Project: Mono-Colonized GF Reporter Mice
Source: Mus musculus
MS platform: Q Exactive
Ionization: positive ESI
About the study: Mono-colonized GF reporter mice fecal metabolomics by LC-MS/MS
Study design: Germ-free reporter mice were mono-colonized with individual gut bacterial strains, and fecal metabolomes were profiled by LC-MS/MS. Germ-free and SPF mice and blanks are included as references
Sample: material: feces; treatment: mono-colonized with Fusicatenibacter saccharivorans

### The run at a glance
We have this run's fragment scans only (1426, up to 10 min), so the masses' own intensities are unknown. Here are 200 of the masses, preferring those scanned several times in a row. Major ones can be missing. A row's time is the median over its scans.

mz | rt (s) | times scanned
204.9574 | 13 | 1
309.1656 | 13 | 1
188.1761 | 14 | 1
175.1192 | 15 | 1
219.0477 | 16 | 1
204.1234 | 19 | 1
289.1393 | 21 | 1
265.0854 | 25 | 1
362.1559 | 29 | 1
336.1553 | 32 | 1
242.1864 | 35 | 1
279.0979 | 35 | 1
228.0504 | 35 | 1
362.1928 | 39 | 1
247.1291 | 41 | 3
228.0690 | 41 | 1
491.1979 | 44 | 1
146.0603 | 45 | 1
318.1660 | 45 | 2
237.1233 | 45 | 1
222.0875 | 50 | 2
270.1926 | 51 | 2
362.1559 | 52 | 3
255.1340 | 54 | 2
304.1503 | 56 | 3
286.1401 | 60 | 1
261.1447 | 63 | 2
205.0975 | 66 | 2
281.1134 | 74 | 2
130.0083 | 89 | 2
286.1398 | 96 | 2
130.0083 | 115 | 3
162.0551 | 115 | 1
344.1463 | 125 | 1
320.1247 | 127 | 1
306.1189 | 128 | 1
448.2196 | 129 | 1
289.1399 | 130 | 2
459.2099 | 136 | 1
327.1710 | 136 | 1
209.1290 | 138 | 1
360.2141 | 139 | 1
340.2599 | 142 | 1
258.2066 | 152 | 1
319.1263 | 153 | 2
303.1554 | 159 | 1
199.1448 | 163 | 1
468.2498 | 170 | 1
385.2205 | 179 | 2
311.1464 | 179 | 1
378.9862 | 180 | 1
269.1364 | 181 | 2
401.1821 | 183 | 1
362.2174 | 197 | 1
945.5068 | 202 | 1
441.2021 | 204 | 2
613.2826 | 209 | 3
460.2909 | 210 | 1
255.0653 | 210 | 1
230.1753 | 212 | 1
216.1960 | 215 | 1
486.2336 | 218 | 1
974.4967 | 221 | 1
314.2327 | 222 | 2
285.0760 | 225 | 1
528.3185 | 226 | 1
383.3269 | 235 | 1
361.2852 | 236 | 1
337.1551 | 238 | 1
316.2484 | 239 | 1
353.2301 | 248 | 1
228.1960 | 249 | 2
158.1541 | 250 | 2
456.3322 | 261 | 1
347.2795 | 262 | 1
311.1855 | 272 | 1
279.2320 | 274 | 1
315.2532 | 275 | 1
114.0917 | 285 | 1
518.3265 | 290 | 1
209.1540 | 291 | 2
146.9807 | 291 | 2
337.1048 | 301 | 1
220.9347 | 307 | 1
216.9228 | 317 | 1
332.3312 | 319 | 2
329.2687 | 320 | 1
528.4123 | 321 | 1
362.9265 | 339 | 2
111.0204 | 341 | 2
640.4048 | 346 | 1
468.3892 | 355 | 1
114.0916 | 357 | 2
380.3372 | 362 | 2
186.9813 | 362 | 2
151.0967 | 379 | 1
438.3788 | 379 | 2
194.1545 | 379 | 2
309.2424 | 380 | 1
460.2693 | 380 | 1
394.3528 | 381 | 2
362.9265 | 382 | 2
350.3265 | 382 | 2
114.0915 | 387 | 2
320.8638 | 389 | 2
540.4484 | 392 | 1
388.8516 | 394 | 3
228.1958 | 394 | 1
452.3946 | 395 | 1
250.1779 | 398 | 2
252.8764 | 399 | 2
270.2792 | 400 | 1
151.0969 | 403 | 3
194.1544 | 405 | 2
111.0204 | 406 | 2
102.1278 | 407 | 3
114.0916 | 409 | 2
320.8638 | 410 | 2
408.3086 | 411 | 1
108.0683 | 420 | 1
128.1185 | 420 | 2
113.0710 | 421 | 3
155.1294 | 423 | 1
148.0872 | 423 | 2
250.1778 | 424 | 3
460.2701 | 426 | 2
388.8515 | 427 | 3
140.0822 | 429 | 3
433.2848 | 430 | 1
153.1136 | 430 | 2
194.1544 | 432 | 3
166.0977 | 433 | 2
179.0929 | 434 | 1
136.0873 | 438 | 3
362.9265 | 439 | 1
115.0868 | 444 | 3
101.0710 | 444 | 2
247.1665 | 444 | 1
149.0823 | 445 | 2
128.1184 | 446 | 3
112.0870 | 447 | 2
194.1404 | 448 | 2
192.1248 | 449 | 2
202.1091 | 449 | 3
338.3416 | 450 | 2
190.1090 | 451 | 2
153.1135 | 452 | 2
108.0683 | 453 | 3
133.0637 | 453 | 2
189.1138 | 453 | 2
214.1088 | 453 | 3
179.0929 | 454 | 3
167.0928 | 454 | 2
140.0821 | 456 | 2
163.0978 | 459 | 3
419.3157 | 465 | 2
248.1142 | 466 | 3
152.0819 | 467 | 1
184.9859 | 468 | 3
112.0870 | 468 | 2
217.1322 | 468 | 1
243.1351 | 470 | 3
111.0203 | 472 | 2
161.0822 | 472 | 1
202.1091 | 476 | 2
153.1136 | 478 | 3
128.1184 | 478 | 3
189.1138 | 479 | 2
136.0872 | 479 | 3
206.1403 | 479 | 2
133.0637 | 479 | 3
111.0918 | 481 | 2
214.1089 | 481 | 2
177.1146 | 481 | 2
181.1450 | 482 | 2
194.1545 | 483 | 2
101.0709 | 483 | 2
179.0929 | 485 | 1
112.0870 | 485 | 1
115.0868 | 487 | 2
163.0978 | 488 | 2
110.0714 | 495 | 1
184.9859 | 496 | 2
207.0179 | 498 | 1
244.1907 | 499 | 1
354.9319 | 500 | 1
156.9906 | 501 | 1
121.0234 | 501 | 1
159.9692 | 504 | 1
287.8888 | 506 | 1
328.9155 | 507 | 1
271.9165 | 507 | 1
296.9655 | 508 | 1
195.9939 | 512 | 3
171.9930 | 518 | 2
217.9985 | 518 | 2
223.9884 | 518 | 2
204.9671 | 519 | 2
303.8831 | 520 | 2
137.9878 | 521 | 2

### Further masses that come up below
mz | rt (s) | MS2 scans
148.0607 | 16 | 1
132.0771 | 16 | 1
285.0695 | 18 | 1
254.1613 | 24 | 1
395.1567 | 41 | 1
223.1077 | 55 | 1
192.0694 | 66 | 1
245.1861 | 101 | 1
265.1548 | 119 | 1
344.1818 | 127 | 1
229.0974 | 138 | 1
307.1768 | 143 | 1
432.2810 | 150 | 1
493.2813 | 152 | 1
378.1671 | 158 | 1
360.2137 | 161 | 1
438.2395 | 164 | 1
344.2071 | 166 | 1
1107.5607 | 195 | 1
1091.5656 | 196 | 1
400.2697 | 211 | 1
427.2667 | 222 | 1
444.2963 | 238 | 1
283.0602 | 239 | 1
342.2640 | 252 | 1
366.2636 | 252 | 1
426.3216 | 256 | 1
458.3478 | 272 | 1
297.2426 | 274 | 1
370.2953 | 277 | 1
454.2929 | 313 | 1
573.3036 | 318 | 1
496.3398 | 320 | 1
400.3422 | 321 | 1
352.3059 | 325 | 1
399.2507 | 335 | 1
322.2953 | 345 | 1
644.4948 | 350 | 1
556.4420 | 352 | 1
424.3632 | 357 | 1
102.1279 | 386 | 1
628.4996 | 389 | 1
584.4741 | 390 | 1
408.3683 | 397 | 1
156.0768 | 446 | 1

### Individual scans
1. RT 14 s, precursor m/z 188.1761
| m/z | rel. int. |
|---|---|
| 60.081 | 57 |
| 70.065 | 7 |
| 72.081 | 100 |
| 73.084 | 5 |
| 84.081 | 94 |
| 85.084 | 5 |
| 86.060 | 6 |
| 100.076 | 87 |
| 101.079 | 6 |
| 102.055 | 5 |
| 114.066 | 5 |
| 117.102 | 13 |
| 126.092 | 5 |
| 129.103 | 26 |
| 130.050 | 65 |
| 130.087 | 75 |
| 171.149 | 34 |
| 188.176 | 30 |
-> C9H21N3O, [M+H]+: N1-Acetylspermidine or an isomer (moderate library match). CC(=O)NCCCNCCCCN. Belongs to Carboximidic acids and derivatives.
Fragment ions:
- m/z 60.081 C3H10N+ loss of C6H12N2O
- m/z 70.065 C4H8N+ loss of C5H14N2O
- m/z 72.081 C4H10N+ loss of C5H12N2O
- m/z 84.081 C5H10N+ loss of C4H12N2O
- m/z 100.076 C5H10NO+ loss of C4H12N2
- m/z 117.102 C5H13N2O+ loss of C4H9N
- m/z 129.103 C6H13N2O+ loss of C3H9N
- m/z 171.149 C9H19N2O+ loss of NH3
- m/z 188.176 C9H22N3O+ precursor

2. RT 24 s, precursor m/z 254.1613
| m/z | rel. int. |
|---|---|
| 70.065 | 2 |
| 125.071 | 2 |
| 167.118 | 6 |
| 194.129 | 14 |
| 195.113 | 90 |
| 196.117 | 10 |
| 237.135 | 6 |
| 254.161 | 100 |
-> Tentatively Verpacamide A, NC(N)=NCCCC1NC(=O)C2CCCN2C1=O or a related isomer (C11H19N5O2, [M+H]+). (p = 0.60). Likely class: Carboxylic acids and derivatives.
Fragment ions:
- m/z 167.118 C9H15N2O+ loss of C2H5N3O
- m/z 194.129 C10H16N3O+ loss of CH4N2O
- m/z 195.113 C10H15N2O2+ loss of CH5N3
- m/z 237.135 C11H17N4O2+ loss of NH3
- m/z 254.161 C11H20N5O2+ precursor

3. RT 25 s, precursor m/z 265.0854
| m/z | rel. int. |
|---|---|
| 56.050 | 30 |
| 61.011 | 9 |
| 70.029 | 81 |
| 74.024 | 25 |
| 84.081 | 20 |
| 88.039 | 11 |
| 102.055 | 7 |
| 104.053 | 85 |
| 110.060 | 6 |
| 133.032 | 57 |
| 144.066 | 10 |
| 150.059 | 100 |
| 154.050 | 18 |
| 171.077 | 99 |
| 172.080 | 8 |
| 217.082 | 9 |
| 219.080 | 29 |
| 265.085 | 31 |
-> [M+H]+ of C9H16N2O5S, probably CSCCC(NC(=O)CC(N)C(=O)O)C(=O)O. (p = 0.79).
Candidates for C9H16N2O5S [M+H]+, with the chance of each:
- CSCCC(NC(=O)CC(N)C(=O)O)C(=O)O, p=0.79
- other, p=0.21
Fragment ions:
- m/z 56.050 C3H6N+
- m/z 61.011 C2H5S+
- m/z 70.029 C3H4NO+ loss of C6H13NO4S
- m/z 74.024 C2H4NO2+ loss of C7H13NO3S
- m/z 84.081 C5H10N+ loss of C4H7NO5S
- m/z 88.039 C3H6NO2+ loss of C6H11NO3S
- m/z 102.055 C4H8NO2+ loss of C5H9NO3S
- m/z 104.053 C4H10NS+ loss of C5H7NO5
- m/z 110.060 C6H8NO+ loss of C3H9NO4S
- m/z 133.032 C5H9O2S+ (piece *C(CCSC)C(=O)O)
- m/z 144.066 C6H10NO3+ loss of C3H7NO2S
- m/z 150.059 C5H12NO2S+ (piece *NC(CCSC)C(=O)O)
- m/z 154.050 C7H8NO3+
- m/z 171.077 C7H11N2O3+ loss of C2H6O2S
- m/z 217.082 C8H13N2O5+ loss of CH4S
- m/z 219.080 C8H15N2O3S+ loss of CH2O2
- m/z 265.085 C9H17N2O5S+ precursor

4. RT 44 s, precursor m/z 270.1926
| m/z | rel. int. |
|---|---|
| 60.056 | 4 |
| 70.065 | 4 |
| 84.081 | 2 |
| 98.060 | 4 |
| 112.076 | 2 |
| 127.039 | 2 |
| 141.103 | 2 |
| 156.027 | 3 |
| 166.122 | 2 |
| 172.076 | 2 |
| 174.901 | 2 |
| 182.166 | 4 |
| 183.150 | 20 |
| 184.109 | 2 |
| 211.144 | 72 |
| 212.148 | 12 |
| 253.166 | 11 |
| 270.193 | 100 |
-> Tentatively cyclo(L-Leu-Arg), CC(C)CC1NC(=O)C(CCCNC(=N)N)NC1=O or a related isomer (C12H23N5O2, [M+H]+). (p = 0.51). Likely class: Carboxylic acids and derivatives.
Candidates for C12H23N5O2 [M+H]+, with the chance of each:
- cyclo(L-Leu-Arg), CC(C)CC1NC(=O)C(CCCNC(=N)N)NC1=O, p=0.36
- CCC(C)C1NC(=O)C(CCCNC(=N)N)NC1=O (in silico), p=0.08
- other, p=0.56
Fragment ions:
- m/z 70.065 C4H8N+
- m/z 98.060 C5H8NO+ loss of C7H16N4O
- m/z 182.166 C10H20N3+ loss of C2H4N2O2
- m/z 183.150 C10H19N2O+ loss of C2H5N3O
- m/z 211.144 C11H19N2O2+ loss of CH5N3
- m/z 253.166 C12H21N4O2+ loss of NH3
- m/z 270.193 C12H24N5O2+ precursor

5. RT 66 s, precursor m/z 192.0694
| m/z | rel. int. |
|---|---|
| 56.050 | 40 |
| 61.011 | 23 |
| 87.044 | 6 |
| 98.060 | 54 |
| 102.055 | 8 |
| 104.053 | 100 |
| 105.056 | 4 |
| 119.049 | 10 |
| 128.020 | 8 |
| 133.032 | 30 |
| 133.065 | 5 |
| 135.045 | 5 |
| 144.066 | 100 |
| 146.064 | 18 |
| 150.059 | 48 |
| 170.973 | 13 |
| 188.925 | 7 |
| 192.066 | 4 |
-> Putatively N-acetyl-dl-methionine (C7H13NO3S, [M+H]+): CSCCC(NC(C)=O)C(=O)O Ambiguous: CCCC(=O)NC(CS)C(=O)O fits too. Class: Organic acids and derivatives / Carboxylic acids and derivatives.
Fragment ions:
- m/z 56.050 C3H6N+ loss of C4H8O3S
- m/z 61.011 C2H5S+ loss of C5H9NO3
- m/z 98.060 C5H8NO+ loss of C2H6O2S
- m/z 102.055 C4H8NO2+ loss of C3H6OS
- m/z 104.053 C4H10NS+ loss of C3H4O3
- m/z 133.032 C5H9O2S+ loss of C2H5NO
- m/z 144.066 C6H10NO3+ loss of CH4S
- m/z 146.064 C6H12NOS+ loss of CH2O2
- m/z 150.059 C5H12NO2S+ loss of C2H2O

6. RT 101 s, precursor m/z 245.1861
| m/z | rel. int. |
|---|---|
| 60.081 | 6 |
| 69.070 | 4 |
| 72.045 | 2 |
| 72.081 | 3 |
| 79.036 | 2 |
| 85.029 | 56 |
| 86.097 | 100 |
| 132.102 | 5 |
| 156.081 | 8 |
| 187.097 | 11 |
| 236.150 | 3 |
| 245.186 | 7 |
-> Tentatively Leucylleucine, CC(C)CC(N)C(=O)NC(CC(C)C)C(=O)O or a related isomer (C12H24N2O3, [M+H]+). (p = 0.54). Likely class: Carboxylic acids and derivatives.
Fragment ions:
- m/z 60.081 C3H10N+ loss of C9H15NO3
- m/z 85.029 C4H5O2+ loss of C8H20N2O
- m/z 86.097 C5H12N+ loss of C7H13NO3
- m/z 132.102 C6H14NO2+ loss of C6H11NO
- m/z 245.186 C12H25N2O3+ precursor

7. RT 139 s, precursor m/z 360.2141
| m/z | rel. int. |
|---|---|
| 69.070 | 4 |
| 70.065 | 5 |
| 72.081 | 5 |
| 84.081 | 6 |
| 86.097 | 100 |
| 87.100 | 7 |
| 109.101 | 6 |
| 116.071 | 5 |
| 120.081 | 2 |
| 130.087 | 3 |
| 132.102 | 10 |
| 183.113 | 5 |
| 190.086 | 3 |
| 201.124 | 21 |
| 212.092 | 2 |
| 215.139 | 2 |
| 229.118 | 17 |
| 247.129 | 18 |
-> Tentatively Ile-Glu-Val, CCC(C)C(N)C(=O)NC(CCC(=O)O)C(=O)NC(C(=O)O)C(C)C or a related isomer (C16H29N3O6, [M+H]+). (p = 0.52).
Candidates for C16H29N3O6 [M+H]+, with the chance of each:
- Ile-Glu-Val, CCC(C)C(N)C(=O)NC(CCC(=O)O)C(=O)NC(C(=O)O)C(C)C, p=0.43
- Leu-Glu-Val, CC(C)CC(N)C(=O)NC(CCC(=O)O)C(=O)NC(C(=O)O)C(C)C, p=0.09
- other, p=0.48
Fragment ions:
- m/z 70.065 C4H8N+
- m/z 72.081 C4H10N+
- m/z 84.081 C5H10N+
- m/z 86.097 C5H12N+
- m/z 109.101 C8H13+
- m/z 116.071 C5H10NO2+
- m/z 132.102 C6H14NO2+
- m/z 183.113 C9H15N2O2+ loss of C7H15NO4
- m/z 201.124 C9H17N2O3+ loss of C7H13NO3
- m/z 229.118 C10H17N2O4+ loss of C6H13NO2
- m/z 247.129 C10H19N2O5+ loss of C6H11NO

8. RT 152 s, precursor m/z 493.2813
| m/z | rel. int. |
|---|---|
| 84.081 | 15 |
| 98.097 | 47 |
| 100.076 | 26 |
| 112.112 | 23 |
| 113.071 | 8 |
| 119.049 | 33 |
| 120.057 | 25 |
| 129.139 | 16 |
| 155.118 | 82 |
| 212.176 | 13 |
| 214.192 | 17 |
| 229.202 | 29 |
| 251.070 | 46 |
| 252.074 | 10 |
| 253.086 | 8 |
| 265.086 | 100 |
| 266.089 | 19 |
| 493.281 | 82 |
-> Tentatively O=C1C2c3cc(ccc3OC2c2ccc(O)cc2)C2CC(O)=NCCCN1CCCCNCCCN2 or a related isomer (C28H36N4O4, [M+H]+). (p = 0.51). Likely class: 2-arylbenzofuran flavonoids.
Candidates for C28H36N4O4 [M+H]+, with the chance of each:
- O=C1C2c3cc(ccc3OC2c2ccc(O)cc2)C2CC(O)=NCCCN1CCCCNCCCN2, p=0.35
- O=C1CC2NCCCNCCCCN(CCCN1)C(=O)C=Cc1ccc(O)c(c1)Oc1ccc2cc1, p=0.12
- O=C1CC2NCCCNCCCCN(CCCN1)C(=O)C1c3c(cccc32)OC1c1ccc(O)cc1, p=0.11
- O=C1CC2NCCCCNCCCN(CCCN1)C(=O)C1c3cc2ccc3OC1c1ccc(O)cc1, p=0.06
- other, p=0.36
Fragment ions:
- m/z 84.081 C5H10N+
- m/z 98.097 C6H12N+
- m/z 100.076 C5H10NO+
- m/z 112.112 C7H14N+
- m/z 113.071 C5H9N2O+
- m/z 119.049 C8H7O+
- m/z 120.057 C8H8O+•
- m/z 129.139 C7H17N2+
- m/z 155.118 C8H15N2O+
- m/z 212.176 C11H22N3O+
- m/z 214.192 C11H24N3O+
- m/z 229.202 C11H25N4O+
- m/z 251.070 C16H11O3+
- m/z 253.086 C16H13O3+
- m/z 265.086 C17H13O3+
- m/z 493.281 C28H37N4O4+ precursor

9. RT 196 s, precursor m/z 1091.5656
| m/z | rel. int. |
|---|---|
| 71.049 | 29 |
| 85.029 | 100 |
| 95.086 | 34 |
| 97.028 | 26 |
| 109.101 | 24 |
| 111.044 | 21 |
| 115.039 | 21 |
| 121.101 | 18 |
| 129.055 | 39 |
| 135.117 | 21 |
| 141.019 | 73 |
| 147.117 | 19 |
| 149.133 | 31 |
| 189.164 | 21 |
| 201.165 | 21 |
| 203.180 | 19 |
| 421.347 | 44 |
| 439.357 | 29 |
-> Tentatively Kudzusaponin SA3, CC1OC(OC2C(OC3C(OC4CCC5(C)C(CCC6(C)C5CC=C5C7CC(C)(C)C(O)C(OC8OCC(O)C(O)C8O)C7(C)CCC56C)C4(C)CO)OC(C(=O)O)C(O)C3O)OC(CO)C(O)C2O)C(O)C(O)C1O or a related isomer (C53H86O23, [M+H]+). (p = 0.52). Likely class: Prenol lipids.
Fragment ions:
- m/z 71.049 C4H7O+
- m/z 85.029 C4H5O2+
- m/z 95.086 C7H11+
- m/z 97.028 C5H5O2+
- m/z 109.101 C8H13+
- m/z 111.044 C6H7O2+
- m/z 115.039 C5H7O3+
- m/z 121.101 C9H13+
- m/z 129.055 C6H9O3+
- m/z 135.117 C10H15+
- m/z 141.019 C6H5O4+
- m/z 147.117 C11H15+
- m/z 149.133 C11H17+
- m/z 189.164 C14H21+
- m/z 201.165 C15H21+
- m/z 203.180 C15H23+
- m/z 421.347 C30H45O+
- m/z 439.357 C30H47O2+

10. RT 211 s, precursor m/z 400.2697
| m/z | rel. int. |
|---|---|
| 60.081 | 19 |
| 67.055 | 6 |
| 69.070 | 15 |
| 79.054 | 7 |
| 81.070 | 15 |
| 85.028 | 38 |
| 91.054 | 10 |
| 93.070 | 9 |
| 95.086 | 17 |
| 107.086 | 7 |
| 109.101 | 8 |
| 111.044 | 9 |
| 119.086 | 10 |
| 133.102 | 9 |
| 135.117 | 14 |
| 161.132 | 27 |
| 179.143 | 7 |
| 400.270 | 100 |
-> Fragments are those of a acylcarnitine. Mass fits CAR 14:2;O2, C21H37NO6, as [M+H]+.
Fragment ions:
- m/z 60.081 C3H10N+
- m/z 67.055 C5H7+
- m/z 69.070 C5H9+
- m/z 79.054 C6H7+
- m/z 81.070 C6H9+
- m/z 85.028 C4H5O2+
- m/z 91.054 C7H7+
- m/z 93.070 C7H9+
- m/z 95.086 C7H11+
- m/z 107.086 C8H11+
- m/z 109.101 C8H13+
- m/z 111.044 C6H7O2+
- m/z 119.086 C9H11+
- m/z 133.102 C10H13+
- m/z 135.117 C10H15+
- m/z 161.132 C12H17+
- m/z 179.143 C12H19O+
- m/z 400.270 C21H38NO6+ precursor

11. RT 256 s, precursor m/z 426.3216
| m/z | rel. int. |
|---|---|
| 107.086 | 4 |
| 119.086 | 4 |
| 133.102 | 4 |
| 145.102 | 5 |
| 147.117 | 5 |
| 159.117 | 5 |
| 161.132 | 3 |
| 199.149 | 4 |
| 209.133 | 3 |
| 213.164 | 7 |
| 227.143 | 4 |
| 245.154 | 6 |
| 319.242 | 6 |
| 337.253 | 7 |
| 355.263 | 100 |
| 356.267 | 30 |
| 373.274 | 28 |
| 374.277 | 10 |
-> cholic acid, C24H40O5, [M+NH4]+, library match (level 2). SMILES CC(CCC(=O)O)C1CCC2C3C(O)CC4CC(O)CCC4(C)C3CC(O)C12C. Class: Lipids and lipid-like molecules / Steroids and steroid derivatives.
Fragment ions:
- m/z 107.086 C8H11+
- m/z 119.086 C9H11+
- m/z 133.102 C10H13+
- m/z 145.102 C11H13+
- m/z 147.117 C11H15+
- m/z 159.117 C12H15+
- m/z 161.132 C12H17+
- m/z 199.149 C15H19+
- m/z 209.133 C16H17+
- m/z 213.164 C16H21+
- m/z 227.143 C16H19O+
- m/z 337.253 C24H33O+
- m/z 355.263 C24H35O2+
- m/z 373.274 C24H37O3+ loss of 2 H2O + NH3

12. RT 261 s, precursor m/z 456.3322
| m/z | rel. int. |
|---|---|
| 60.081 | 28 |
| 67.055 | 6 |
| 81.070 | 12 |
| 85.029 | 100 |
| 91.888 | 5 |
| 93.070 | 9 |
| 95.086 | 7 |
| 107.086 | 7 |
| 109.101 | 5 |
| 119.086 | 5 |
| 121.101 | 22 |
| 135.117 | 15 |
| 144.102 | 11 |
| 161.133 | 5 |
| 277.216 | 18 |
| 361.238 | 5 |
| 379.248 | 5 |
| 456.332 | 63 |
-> Level 3: CAR 18:2;O2 | C25H45NO6 | [M+H]+.
Fragment ions:
- m/z 60.081 C3H10N+
- m/z 67.055 C5H7+
- m/z 81.070 C6H9+
- m/z 85.029 C4H5O2+
- m/z 93.070 C7H9+
- m/z 95.086 C7H11+
- m/z 107.086 C8H11+
- m/z 109.101 C8H13+
- m/z 119.086 C9H11+
- m/z 121.101 C9H13+
- m/z 135.117 C10H15+
- m/z 144.102 C7H14NO2+
- m/z 161.133 C12H17+
- m/z 277.216 C18H29O2+ loss of C7H17NO4
- m/z 361.238 C22H33O4+
- m/z 379.248 C22H35O5+
- m/z 456.332 C25H46NO6+ precursor

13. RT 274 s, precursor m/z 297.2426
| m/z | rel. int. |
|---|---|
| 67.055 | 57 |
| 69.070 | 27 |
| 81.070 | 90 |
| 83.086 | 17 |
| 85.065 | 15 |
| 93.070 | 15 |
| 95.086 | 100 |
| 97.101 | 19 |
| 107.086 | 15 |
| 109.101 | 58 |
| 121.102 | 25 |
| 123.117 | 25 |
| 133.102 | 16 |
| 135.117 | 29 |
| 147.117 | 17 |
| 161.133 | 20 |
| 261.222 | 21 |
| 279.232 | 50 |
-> Tentatively the lipid FA 18:1;O2 (C18H34O4, [M+H-H2O]+). (p = 0.55).
Fragment ions:
- m/z 67.055 C5H7+
- m/z 69.070 C5H9+
- m/z 81.070 C6H9+
- m/z 83.086 C6H11+
- m/z 85.065 C5H9O+
- m/z 93.070 C7H9+
- m/z 95.086 C7H11+
- m/z 97.101 C7H13+
- m/z 107.086 C8H11+ loss of C10H22O3
- m/z 109.101 C8H13+ loss of C10H20O3
- m/z 121.102 C9H13+ loss of C9H20O3
- m/z 123.117 C9H15+ loss of C9H18O3
- m/z 133.102 C10H13+
- m/z 135.117 C10H15+ loss of C8H18O3
- m/z 147.117 C11H15+
- m/z 161.133 C12H17+
- m/z 261.222 C18H29O+ loss of 2 H2O
- m/z 279.232 C18H31O2+ loss of H2O

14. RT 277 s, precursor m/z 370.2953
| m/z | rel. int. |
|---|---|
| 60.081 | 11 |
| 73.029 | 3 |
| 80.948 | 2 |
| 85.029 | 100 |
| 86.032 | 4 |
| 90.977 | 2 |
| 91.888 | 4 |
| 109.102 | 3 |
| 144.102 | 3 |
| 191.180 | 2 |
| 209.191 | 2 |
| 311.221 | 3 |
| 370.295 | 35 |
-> CAR 14:1, C21H39NO4, [M+H]+; acylcarnitine by its class-specific fragments. The chain is known only by its carbons and double bonds.
Fragment ions:
- m/z 60.081 C3H10N+
- m/z 85.029 C4H5O2+
- m/z 370.295 C21H40NO4+ precursor

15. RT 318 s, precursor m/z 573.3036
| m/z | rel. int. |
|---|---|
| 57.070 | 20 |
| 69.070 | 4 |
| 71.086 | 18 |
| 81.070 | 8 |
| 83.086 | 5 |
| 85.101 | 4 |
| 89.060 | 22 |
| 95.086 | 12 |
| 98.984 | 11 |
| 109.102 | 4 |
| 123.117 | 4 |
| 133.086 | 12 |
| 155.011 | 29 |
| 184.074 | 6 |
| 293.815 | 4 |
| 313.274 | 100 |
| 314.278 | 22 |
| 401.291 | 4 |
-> Likely the lipid LPI 16:0 (C25H49O12P, [M+H]+). (p = 0.76).
Fragment ions:
- m/z 57.070 C4H9+
- m/z 71.086 C5H11+
- m/z 81.070 C6H9+
- m/z 83.086 C6H11+
- m/z 85.101 C6H13+
- m/z 89.060 C4H9O2+
- m/z 95.086 C7H11+
- m/z 98.984 H4O4P+
- m/z 109.102 C8H13+
- m/z 133.086 C6H13O3+
- m/z 155.011 C3H8O5P+
- m/z 313.274 C19H37O3+

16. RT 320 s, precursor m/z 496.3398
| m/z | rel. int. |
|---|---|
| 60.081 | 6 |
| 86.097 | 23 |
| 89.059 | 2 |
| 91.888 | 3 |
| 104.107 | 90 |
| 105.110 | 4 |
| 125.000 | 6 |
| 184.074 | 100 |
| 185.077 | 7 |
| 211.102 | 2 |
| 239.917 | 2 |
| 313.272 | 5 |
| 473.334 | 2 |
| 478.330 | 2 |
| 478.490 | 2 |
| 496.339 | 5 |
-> Level 3: LPC 16:0 | C24H50NO7P | [M+H]+.
Fragment ions:
- m/z 60.081 C3H10N+
- m/z 86.097 C5H12N+
- m/z 104.107 C5H14NO+
- m/z 125.000 C2H6O4P+
- m/z 184.074 C5H15NO4P+
- m/z 496.339 C24H51NO7P+ precursor

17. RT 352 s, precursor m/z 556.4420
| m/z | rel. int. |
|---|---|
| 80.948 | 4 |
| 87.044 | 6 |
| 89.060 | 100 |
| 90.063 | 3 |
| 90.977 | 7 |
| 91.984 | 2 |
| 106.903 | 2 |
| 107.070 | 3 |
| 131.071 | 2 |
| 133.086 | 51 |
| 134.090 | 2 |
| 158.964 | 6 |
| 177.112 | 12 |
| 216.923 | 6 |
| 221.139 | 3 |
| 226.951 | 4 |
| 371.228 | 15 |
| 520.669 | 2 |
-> Likely Octaethylene glycol monododecyl ether, CCCCCCCCCCCCOCCOCCOCCOCCOCCOCCOCCOCCO or a close isomer (C28H58O9, [M+NH4]+). (p = 0.72). Likely class: Organooxygen compounds.
Fragment ions:
- m/z 87.044 C4H7O2+
- m/z 89.060 C4H9O2+
- m/z 133.086 C6H13O3+
- m/z 177.112 C8H17O4+
- m/z 371.228 C16H35O9+ loss of C12H27N

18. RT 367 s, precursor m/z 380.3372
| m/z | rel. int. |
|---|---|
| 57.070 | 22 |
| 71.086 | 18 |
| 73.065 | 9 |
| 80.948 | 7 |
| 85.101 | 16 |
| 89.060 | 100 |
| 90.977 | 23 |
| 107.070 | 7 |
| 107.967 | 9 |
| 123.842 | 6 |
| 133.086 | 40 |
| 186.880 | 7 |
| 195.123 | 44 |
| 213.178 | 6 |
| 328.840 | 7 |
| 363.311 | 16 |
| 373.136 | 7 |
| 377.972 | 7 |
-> Likely 3,6,9,12-Tetraoxatetracosan-1-ol, CCCCCCCCCCCCOCCOCCOCCOCCO or a close isomer (C20H42O5, [M+NH4]+). (p = 0.81). Likely class: Organooxygen compounds.
Fragment ions:
- m/z 57.070 C4H9+
- m/z 71.086 C5H11+
- m/z 73.065 C4H9O+
- m/z 85.101 C6H13+
- m/z 107.070 C4H11O3+
- m/z 195.123 C8H19O5+ loss of C12H27N
- m/z 363.311 C20H43O5+ loss of NH3

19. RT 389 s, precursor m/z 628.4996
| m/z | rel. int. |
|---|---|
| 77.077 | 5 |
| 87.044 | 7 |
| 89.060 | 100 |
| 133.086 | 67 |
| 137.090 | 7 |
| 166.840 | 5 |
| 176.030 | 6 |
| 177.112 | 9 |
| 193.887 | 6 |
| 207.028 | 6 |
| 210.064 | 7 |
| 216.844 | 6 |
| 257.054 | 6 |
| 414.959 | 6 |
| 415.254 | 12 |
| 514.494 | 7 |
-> Tentatively CCCCCCCCCCCCCCOCCOCCOCCOCCOCCOCCOCCOCCOCCO or a related isomer (C32H66O10, [M+NH4]+). (p = 0.64). Likely class: Organooxygen compounds.
Fragment ions:
- m/z 87.044 C4H7O2+
- m/z 89.060 C4H9O2+
- m/z 133.086 C6H13O3+
- m/z 177.112 C8H17O4+
- m/z 415.254 C18H39O10+

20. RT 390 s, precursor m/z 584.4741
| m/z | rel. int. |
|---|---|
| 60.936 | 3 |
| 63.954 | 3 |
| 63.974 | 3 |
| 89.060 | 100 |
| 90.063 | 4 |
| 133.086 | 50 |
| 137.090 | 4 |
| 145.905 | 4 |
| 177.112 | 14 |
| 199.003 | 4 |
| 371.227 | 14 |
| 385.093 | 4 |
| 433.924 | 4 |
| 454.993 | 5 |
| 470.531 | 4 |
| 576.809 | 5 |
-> Tentatively CCCCCCCCCCCCCCOCCOCCOCCOCCOCCOCCOCCOCCO or a related isomer (C30H62O9, [M+NH4]+). (p = 0.59). Likely class: Organooxygen compounds.
Fragment ions:
- m/z 89.060 C4H9O2+
- m/z 133.086 C6H13O3+
- m/z 177.112 C8H17O4+
- m/z 371.227 C16H35O9+

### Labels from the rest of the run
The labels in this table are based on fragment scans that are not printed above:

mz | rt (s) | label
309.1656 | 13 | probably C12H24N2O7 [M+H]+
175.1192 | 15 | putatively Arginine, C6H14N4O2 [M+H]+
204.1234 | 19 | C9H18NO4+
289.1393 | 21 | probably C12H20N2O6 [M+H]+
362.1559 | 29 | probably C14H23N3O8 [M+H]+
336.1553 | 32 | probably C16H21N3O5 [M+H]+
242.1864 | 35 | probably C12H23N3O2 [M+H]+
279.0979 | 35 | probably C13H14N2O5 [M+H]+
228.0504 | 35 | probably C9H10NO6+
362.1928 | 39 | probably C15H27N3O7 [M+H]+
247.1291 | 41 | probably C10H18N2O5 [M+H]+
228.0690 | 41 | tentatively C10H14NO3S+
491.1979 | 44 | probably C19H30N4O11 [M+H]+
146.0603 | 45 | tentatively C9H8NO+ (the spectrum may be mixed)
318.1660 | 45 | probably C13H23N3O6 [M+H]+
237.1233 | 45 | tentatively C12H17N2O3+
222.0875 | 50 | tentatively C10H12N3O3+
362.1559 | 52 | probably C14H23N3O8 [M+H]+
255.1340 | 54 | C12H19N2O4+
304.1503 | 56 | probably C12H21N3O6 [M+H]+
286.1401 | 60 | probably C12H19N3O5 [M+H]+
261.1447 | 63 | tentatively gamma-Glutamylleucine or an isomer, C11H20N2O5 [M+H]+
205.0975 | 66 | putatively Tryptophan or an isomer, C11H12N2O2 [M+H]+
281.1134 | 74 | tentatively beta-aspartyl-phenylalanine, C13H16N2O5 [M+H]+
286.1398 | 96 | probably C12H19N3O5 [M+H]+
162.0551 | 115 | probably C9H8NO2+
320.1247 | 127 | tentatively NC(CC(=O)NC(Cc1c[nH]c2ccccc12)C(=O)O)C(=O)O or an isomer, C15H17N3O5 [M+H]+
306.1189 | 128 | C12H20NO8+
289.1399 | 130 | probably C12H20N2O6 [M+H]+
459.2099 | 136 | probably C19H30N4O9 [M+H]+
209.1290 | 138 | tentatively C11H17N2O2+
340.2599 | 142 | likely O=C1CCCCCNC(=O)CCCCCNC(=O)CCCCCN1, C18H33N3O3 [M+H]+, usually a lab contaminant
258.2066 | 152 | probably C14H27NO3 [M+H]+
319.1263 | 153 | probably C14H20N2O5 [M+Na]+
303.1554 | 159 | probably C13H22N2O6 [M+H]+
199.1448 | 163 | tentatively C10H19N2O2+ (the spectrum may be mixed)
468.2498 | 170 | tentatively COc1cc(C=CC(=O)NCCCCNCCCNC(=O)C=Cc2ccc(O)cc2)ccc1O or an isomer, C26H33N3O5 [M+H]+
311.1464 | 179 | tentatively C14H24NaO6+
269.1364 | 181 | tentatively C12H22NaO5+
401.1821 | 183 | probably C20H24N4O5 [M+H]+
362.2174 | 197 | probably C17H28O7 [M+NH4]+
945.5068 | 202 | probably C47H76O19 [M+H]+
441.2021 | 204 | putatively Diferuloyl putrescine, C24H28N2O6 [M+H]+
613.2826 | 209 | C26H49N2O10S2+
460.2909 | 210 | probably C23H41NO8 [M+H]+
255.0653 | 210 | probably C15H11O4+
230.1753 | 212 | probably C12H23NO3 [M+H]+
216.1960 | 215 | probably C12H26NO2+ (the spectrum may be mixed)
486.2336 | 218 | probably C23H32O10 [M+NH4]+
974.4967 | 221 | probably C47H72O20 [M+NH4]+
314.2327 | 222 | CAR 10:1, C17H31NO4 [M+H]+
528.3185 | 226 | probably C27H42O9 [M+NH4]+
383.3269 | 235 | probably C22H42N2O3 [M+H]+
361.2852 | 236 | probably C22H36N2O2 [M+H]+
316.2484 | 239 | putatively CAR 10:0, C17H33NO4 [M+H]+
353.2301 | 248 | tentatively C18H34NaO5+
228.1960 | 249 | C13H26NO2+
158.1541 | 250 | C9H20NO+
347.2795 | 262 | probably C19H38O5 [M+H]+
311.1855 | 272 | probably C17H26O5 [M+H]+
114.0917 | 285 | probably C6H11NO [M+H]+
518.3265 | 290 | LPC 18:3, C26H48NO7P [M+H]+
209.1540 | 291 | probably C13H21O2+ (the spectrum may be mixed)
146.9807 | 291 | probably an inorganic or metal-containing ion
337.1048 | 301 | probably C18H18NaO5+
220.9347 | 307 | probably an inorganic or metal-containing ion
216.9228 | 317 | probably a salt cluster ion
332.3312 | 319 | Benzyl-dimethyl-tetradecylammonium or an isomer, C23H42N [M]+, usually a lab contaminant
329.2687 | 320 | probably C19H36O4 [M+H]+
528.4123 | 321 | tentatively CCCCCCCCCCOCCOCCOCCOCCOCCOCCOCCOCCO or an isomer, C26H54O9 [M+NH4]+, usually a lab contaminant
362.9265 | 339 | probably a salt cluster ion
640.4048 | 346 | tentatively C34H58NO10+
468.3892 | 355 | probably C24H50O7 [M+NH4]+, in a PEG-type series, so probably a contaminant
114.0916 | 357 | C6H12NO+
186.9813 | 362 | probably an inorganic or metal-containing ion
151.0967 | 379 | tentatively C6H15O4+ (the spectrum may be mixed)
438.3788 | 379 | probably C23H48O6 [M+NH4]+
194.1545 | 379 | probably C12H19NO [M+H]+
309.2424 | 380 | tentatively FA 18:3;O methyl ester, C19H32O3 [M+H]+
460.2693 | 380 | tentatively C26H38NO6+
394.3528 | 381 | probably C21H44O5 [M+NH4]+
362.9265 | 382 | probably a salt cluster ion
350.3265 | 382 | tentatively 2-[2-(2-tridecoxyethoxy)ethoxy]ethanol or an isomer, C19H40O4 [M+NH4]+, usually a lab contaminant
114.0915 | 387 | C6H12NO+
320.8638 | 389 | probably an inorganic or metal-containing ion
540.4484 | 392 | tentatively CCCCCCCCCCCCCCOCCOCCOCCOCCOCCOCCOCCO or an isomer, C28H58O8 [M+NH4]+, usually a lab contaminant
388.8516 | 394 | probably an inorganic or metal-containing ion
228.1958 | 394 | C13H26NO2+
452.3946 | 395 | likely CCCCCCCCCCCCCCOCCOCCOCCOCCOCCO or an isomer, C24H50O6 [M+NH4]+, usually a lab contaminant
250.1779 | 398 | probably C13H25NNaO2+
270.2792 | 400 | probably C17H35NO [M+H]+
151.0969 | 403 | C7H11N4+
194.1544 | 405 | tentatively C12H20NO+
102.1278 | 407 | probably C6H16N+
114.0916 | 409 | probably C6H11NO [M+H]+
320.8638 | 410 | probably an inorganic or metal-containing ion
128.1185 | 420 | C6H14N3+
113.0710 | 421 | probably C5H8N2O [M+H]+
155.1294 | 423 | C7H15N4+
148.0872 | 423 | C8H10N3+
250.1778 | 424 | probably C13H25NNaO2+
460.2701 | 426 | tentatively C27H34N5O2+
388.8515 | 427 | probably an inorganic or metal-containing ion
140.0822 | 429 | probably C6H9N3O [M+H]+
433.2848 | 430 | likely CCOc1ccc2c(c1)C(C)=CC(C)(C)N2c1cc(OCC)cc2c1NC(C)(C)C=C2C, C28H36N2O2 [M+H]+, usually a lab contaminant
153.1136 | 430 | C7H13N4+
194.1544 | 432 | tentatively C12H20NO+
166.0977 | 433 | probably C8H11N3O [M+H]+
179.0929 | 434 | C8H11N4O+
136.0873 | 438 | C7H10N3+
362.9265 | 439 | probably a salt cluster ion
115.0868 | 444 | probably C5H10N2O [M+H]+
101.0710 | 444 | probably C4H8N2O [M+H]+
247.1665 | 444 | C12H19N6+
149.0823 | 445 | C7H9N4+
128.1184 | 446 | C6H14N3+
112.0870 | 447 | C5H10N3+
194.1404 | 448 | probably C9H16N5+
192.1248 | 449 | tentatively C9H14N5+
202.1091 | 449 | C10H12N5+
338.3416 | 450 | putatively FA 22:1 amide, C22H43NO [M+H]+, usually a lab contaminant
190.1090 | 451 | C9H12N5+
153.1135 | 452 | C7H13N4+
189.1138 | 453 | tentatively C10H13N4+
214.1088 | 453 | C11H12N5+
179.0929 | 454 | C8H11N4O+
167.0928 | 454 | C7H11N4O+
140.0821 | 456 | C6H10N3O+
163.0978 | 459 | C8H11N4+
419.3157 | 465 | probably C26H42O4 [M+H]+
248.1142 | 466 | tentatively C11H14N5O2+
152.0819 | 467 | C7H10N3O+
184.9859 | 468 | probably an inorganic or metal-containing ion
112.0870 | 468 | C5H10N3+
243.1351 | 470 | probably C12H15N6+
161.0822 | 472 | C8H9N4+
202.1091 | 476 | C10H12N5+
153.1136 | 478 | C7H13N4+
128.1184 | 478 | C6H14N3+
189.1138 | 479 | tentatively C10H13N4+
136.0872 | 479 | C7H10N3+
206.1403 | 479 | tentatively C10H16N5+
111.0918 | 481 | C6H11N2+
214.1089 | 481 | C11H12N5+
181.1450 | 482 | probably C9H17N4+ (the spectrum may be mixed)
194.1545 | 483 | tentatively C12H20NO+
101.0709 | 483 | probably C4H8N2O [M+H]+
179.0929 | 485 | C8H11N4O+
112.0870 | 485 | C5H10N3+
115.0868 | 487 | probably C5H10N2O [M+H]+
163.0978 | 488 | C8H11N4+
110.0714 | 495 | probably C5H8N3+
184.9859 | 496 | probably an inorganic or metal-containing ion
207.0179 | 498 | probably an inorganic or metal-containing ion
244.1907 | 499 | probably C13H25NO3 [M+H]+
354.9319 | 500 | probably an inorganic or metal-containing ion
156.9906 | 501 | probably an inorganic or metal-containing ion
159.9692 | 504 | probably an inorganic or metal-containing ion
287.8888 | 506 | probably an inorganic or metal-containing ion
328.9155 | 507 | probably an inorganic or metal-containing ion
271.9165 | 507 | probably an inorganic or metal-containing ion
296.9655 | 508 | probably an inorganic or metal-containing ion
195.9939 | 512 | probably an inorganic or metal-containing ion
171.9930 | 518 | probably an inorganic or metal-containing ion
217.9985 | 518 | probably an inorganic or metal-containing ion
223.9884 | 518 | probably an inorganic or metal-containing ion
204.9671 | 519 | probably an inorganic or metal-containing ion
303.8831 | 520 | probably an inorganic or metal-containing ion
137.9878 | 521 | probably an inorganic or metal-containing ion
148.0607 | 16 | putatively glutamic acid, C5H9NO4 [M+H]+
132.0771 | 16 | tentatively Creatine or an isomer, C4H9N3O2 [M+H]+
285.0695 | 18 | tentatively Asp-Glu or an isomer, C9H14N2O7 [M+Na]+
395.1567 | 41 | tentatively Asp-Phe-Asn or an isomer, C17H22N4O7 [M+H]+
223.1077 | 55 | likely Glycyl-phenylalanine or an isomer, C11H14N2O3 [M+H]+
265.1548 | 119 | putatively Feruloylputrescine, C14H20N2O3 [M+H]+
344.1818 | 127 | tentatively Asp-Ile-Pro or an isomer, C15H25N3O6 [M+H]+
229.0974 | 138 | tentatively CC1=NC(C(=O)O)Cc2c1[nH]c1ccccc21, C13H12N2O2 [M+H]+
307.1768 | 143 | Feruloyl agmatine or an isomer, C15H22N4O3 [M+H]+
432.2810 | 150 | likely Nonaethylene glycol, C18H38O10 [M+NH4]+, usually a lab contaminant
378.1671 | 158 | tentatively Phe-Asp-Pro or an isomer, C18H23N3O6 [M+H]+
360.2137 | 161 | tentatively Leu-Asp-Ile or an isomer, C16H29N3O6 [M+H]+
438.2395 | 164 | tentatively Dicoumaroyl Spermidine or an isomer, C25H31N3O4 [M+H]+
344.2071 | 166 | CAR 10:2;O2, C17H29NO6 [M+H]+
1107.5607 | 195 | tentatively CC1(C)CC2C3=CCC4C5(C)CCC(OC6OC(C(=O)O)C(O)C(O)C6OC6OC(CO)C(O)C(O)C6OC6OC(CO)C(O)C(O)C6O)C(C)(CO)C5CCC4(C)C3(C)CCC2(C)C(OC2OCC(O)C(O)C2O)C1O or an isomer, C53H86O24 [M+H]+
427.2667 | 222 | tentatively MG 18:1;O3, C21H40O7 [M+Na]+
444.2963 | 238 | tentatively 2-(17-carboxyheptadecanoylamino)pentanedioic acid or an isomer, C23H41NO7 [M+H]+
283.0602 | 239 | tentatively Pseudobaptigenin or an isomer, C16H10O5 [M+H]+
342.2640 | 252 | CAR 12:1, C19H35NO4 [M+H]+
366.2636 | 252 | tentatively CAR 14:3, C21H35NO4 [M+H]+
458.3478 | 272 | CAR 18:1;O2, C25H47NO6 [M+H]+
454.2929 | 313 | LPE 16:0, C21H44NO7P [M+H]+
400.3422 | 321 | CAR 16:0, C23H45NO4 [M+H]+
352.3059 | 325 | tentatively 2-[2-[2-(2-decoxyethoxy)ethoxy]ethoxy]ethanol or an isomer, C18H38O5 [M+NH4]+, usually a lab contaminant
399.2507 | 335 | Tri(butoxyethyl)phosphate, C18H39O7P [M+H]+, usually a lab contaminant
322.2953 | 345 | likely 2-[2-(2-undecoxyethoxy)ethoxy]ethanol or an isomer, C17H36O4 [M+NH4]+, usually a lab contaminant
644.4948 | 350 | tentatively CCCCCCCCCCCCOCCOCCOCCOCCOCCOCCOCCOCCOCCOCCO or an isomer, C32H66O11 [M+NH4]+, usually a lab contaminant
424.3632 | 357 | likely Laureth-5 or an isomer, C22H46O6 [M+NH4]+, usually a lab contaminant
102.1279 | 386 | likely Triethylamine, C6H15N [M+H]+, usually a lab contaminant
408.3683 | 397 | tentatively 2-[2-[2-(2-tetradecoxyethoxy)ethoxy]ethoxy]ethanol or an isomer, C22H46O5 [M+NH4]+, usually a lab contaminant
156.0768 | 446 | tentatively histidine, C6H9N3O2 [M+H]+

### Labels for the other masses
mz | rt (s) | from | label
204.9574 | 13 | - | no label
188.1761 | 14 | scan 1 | tentatively N1-Acetylspermidine or an isomer, C9H21N3O [M+H]+
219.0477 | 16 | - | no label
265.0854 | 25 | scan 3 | likely CSCCC(NC(=O)CC(N)C(=O)O)C(=O)O, C9H16N2O5S [M+H]+
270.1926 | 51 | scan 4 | tentatively cyclo(L-Leu-Arg) or an isomer, C12H23N5O2 [M+H]+
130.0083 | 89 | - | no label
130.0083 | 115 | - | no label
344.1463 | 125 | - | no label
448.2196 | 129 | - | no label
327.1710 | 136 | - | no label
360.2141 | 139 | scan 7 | tentatively Ile-Glu-Val or an isomer, C16H29N3O6 [M+H]+
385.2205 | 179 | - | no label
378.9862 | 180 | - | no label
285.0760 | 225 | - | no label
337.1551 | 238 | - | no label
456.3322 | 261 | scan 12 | CAR 18:2;O2, C25H45NO6 [M+H]+
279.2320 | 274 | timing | probably [M+H-2H2O]+ of the molecule that gives 297.2426 (tentatively FA 18:1;O2)
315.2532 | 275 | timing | probably [M+H]+ of the molecule that gives 297.2426 (tentatively FA 18:1;O2)
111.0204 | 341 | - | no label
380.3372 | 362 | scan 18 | likely 3,6,9,12-Tetraoxatetracosan-1-ol or an isomer, C20H42O5 [M+NH4]+, usually a lab contaminant
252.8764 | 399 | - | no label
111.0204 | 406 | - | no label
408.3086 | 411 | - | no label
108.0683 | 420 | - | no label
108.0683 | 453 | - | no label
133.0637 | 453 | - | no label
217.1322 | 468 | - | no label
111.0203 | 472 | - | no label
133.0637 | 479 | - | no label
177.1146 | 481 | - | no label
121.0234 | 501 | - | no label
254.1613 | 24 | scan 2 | tentatively Verpacamide A or an isomer, C11H19N5O2 [M+H]+
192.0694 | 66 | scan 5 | putatively N-acetyl-dl-methionine or an isomer, C7H13NO3S [M+H]+
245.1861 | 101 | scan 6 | tentatively Leucylleucine or an isomer, C12H24N2O3 [M+H]+
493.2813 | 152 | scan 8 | tentatively O=C1C2c3cc(ccc3OC2c2ccc(O)cc2)C2CC(O)=NCCCN1CCCCNCCCN2 or an isomer, C28H36N4O4 [M+H]+
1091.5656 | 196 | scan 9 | tentatively Kudzusaponin SA3 or an isomer, C53H86O23 [M+H]+
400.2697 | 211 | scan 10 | CAR 14:2;O2, C21H37NO6 [M+H]+
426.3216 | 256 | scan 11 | putatively cholic acid, C24H40O5 [M+NH4]+
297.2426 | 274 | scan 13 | tentatively FA 18:1;O2, C18H34O4 [M+H-H2O]+
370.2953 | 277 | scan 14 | CAR 14:1, C21H39NO4 [M+H]+
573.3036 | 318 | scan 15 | likely LPI 16:0, C25H49O12P [M+H]+
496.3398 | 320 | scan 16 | LPC 16:0, C24H50NO7P [M+H]+
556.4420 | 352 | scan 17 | likely Octaethylene glycol monododecyl ether or an isomer, C28H58O9 [M+NH4]+, usually a lab contaminant
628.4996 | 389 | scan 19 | tentatively CCCCCCCCCCCCCCOCCOCCOCCOCCOCCOCCOCCOCCOCCO or an isomer, C32H66O10 [M+NH4]+, usually a lab contaminant
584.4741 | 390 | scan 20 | tentatively CCCCCCCCCCCCCCOCCOCCOCCOCCOCCOCCOCCOCCO or an isomer, C30H62O9 [M+NH4]+, usually a lab contaminant

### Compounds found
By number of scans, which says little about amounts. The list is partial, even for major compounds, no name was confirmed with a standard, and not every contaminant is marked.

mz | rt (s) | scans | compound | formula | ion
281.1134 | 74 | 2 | tentatively beta-aspartyl-phenylalanine | C13H16N2O5 | [M+H]+
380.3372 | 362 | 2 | likely 3,6,9,12-Tetraoxatetracosan-1-ol or an isomer, usually a lab contaminant | C20H42O5 | [M+NH4]+
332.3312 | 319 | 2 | Benzyl-dimethyl-tetradecylammonium or an isomer, usually a lab contaminant | C23H42N | [M]+
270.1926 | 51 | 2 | tentatively cyclo(L-Leu-Arg) or an isomer | C12H23N5O2 | [M+H]+
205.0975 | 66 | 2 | putatively Tryptophan or an isomer | C11H12N2O2 | [M+H]+
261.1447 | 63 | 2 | tentatively gamma-Glutamylleucine or an isomer | C11H20N2O5 | [M+H]+
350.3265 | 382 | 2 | tentatively 2-[2-(2-tridecoxyethoxy)ethoxy]ethanol or an isomer, usually a lab contaminant | C19H40O4 | [M+NH4]+
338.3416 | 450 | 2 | putatively FA 22:1 amide, usually a lab contaminant | C22H43NO | [M+H]+
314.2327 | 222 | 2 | CAR 10:1 | C17H31NO4 | [M+H]+
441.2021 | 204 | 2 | putatively Diferuloyl putrescine | C24H28N2O6 | [M+H]+
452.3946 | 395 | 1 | likely CCCCCCCCCCCCCCOCCOCCOCCOCCOCCO or an isomer, usually a lab contaminant | C24H50O6 | [M+NH4]+
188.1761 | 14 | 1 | tentatively N1-Acetylspermidine or an isomer | C9H21N3O | [M+H]+
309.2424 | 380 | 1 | tentatively FA 18:3;O methyl ester | C19H32O3 | [M+H]+
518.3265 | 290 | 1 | LPC 18:3 | C26H48NO7P | [M+H]+
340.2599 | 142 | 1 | likely O=C1CCCCCNC(=O)CCCCCNC(=O)CCCCCN1, usually a lab contaminant | C18H33N3O3 | [M+H]+
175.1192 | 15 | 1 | putatively Arginine | C6H14N4O2 | [M+H]+
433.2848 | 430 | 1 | likely CCOc1ccc2c(c1)C(C)=CC(C)(C)N2c1cc(OCC)cc2c1NC(C)(C)C=C2C, usually a lab contaminant | C28H36N2O2 | [M+H]+
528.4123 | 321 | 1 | tentatively CCCCCCCCCCOCCOCCOCCOCCOCCOCCOCCOCCO or an isomer, usually a lab contaminant | C26H54O9 | [M+NH4]+
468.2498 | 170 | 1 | tentatively COc1cc(C=CC(=O)NCCCCNCCCNC(=O)C=Cc2ccc(O)cc2)ccc1O or an isomer | C26H33N3O5 | [M+H]+
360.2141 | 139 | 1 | tentatively Ile-Glu-Val or an isomer | C16H29N3O6 | [M+H]+
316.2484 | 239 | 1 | putatively CAR 10:0 | C17H33NO4 | [M+H]+
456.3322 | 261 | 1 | CAR 18:2;O2 | C25H45NO6 | [M+H]+
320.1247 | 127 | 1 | tentatively NC(CC(=O)NC(Cc1c[nH]c2ccccc12)C(=O)O)C(=O)O or an isomer | C15H17N3O5 | [M+H]+
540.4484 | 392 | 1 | tentatively CCCCCCCCCCCCCCOCCOCCOCCOCCOCCOCCOCCO or an isomer, usually a lab contaminant | C28H58O8 | [M+NH4]+
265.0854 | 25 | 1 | likely CSCCC(NC(=O)CC(N)C(=O)O)C(=O)O | C9H16N2O5S | [M+H]+
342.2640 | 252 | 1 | CAR 12:1 | C19H35NO4 | [M+H]+
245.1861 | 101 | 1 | tentatively Leucylleucine or an isomer | C12H24N2O3 | [M+H]+
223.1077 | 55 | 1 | likely Glycyl-phenylalanine or an isomer | C11H14N2O3 | [M+H]+
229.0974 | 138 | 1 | tentatively CC1=NC(C(=O)O)Cc2c1[nH]c1ccccc21 | C13H12N2O2 | [M+H]+
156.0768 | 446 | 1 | tentatively histidine | C6H9N3O2 | [M+H]+
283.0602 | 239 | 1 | tentatively Pseudobaptigenin or an isomer | C16H10O5 | [M+H]+
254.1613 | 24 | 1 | tentatively Verpacamide A or an isomer | C11H19N5O2 | [M+H]+
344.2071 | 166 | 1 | CAR 10:2;O2 | C17H29NO6 | [M+H]+
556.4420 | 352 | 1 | likely Octaethylene glycol monododecyl ether or an isomer, usually a lab contaminant | C28H58O9 | [M+NH4]+
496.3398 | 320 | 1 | LPC 16:0 | C24H50NO7P | [M+H]+
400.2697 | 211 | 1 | CAR 14:2;O2 | C21H37NO6 | [M+H]+
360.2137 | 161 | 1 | tentatively Leu-Asp-Ile or an isomer | C16H29N3O6 | [M+H]+
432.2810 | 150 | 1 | likely Nonaethylene glycol, usually a lab contaminant | C18H38O10 | [M+NH4]+
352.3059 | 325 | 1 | tentatively 2-[2-[2-(2-decoxyethoxy)ethoxy]ethoxy]ethanol or an isomer, usually a lab contaminant | C18H38O5 | [M+NH4]+
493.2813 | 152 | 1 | tentatively O=C1C2c3cc(ccc3OC2c2ccc(O)cc2)C2CC(O)=NCCCN1CCCCNCCCN2 or an isomer | C28H36N4O4 | [M+H]+
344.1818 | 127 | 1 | tentatively Asp-Ile-Pro or an isomer | C15H25N3O6 | [M+H]+
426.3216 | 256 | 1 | putatively cholic acid | C24H40O5 | [M+NH4]+
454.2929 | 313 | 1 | LPE 16:0 | C21H44NO7P | [M+H]+
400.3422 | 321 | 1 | CAR 16:0 | C23H45NO4 | [M+H]+
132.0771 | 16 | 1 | tentatively Creatine or an isomer | C4H9N3O2 | [M+H]+
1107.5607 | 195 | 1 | tentatively CC1(C)CC2C3=CCC4C5(C)CCC(OC6OC(C(=O)O)C(O)C(O)C6OC6OC(CO)C(O)C(O)C6OC6OC(CO)C(O)C(O)C6O)C(C)(CO)C5CCC4(C)C3(C)CCC2(C)C(OC2OCC(O)C(O)C2O)C1O or an isomer | C53H86O24 | [M+H]+
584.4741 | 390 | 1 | tentatively CCCCCCCCCCCCCCOCCOCCOCCOCCOCCOCCOCCOCCO or an isomer, usually a lab contaminant | C30H62O9 | [M+NH4]+
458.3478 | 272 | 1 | CAR 18:1;O2 | C25H47NO6 | [M+H]+
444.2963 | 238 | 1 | tentatively 2-(17-carboxyheptadecanoylamino)pentanedioic acid or an isomer | C23H41NO7 | [M+H]+
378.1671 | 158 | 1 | tentatively Phe-Asp-Pro or an isomer | C18H23N3O6 | [M+H]+
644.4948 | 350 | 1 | tentatively CCCCCCCCCCCCOCCOCCOCCOCCOCCOCCOCCOCCOCCOCCO or an isomer, usually a lab contaminant | C32H66O11 | [M+NH4]+
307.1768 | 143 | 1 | Feruloyl agmatine or an isomer | C15H22N4O3 | [M+H]+
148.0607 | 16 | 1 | putatively glutamic acid | C5H9NO4 | [M+H]+
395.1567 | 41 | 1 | tentatively Asp-Phe-Asn or an isomer | C17H22N4O7 | [M+H]+
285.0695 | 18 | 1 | tentatively Asp-Glu or an isomer | C9H14N2O7 | [M+Na]+
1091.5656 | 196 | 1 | tentatively Kudzusaponin SA3 or an isomer | C53H86O23 | [M+H]+
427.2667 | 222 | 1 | tentatively MG 18:1;O3 | C21H40O7 | [M+Na]+
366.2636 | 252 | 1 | tentatively CAR 14:3 | C21H35NO4 | [M+H]+
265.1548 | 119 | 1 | putatively Feruloylputrescine | C14H20N2O3 | [M+H]+
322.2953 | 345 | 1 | likely 2-[2-(2-undecoxyethoxy)ethoxy]ethanol or an isomer, usually a lab contaminant | C17H36O4 | [M+NH4]+
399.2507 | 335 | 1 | Tri(butoxyethyl)phosphate, usually a lab contaminant | C18H39O7P | [M+H]+
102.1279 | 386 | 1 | likely Triethylamine, usually a lab contaminant | C6H15N | [M+H]+
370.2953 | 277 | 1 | CAR 14:1 | C21H39NO4 | [M+H]+
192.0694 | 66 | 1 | putatively N-acetyl-dl-methionine or an isomer | C7H13NO3S | [M+H]+
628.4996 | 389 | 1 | tentatively CCCCCCCCCCCCCCOCCOCCOCCOCCOCCOCCOCCOCCOCCO or an isomer, usually a lab contaminant | C32H66O10 | [M+NH4]+
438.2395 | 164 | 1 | tentatively Dicoumaroyl Spermidine or an isomer | C25H31N3O4 | [M+H]+
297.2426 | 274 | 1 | tentatively FA 18:1;O2 | C18H34O4 | [M+H-H2O]+
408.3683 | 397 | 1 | tentatively 2-[2-[2-(2-tetradecoxyethoxy)ethoxy]ethoxy]ethanol or an isomer, usually a lab contaminant | C22H46O5 | [M+NH4]+
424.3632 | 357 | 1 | likely Laureth-5 or an isomer, usually a lab contaminant | C22H46O6 | [M+NH4]+
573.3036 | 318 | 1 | likely LPI 16:0 | C25H49O12P | [M+H]+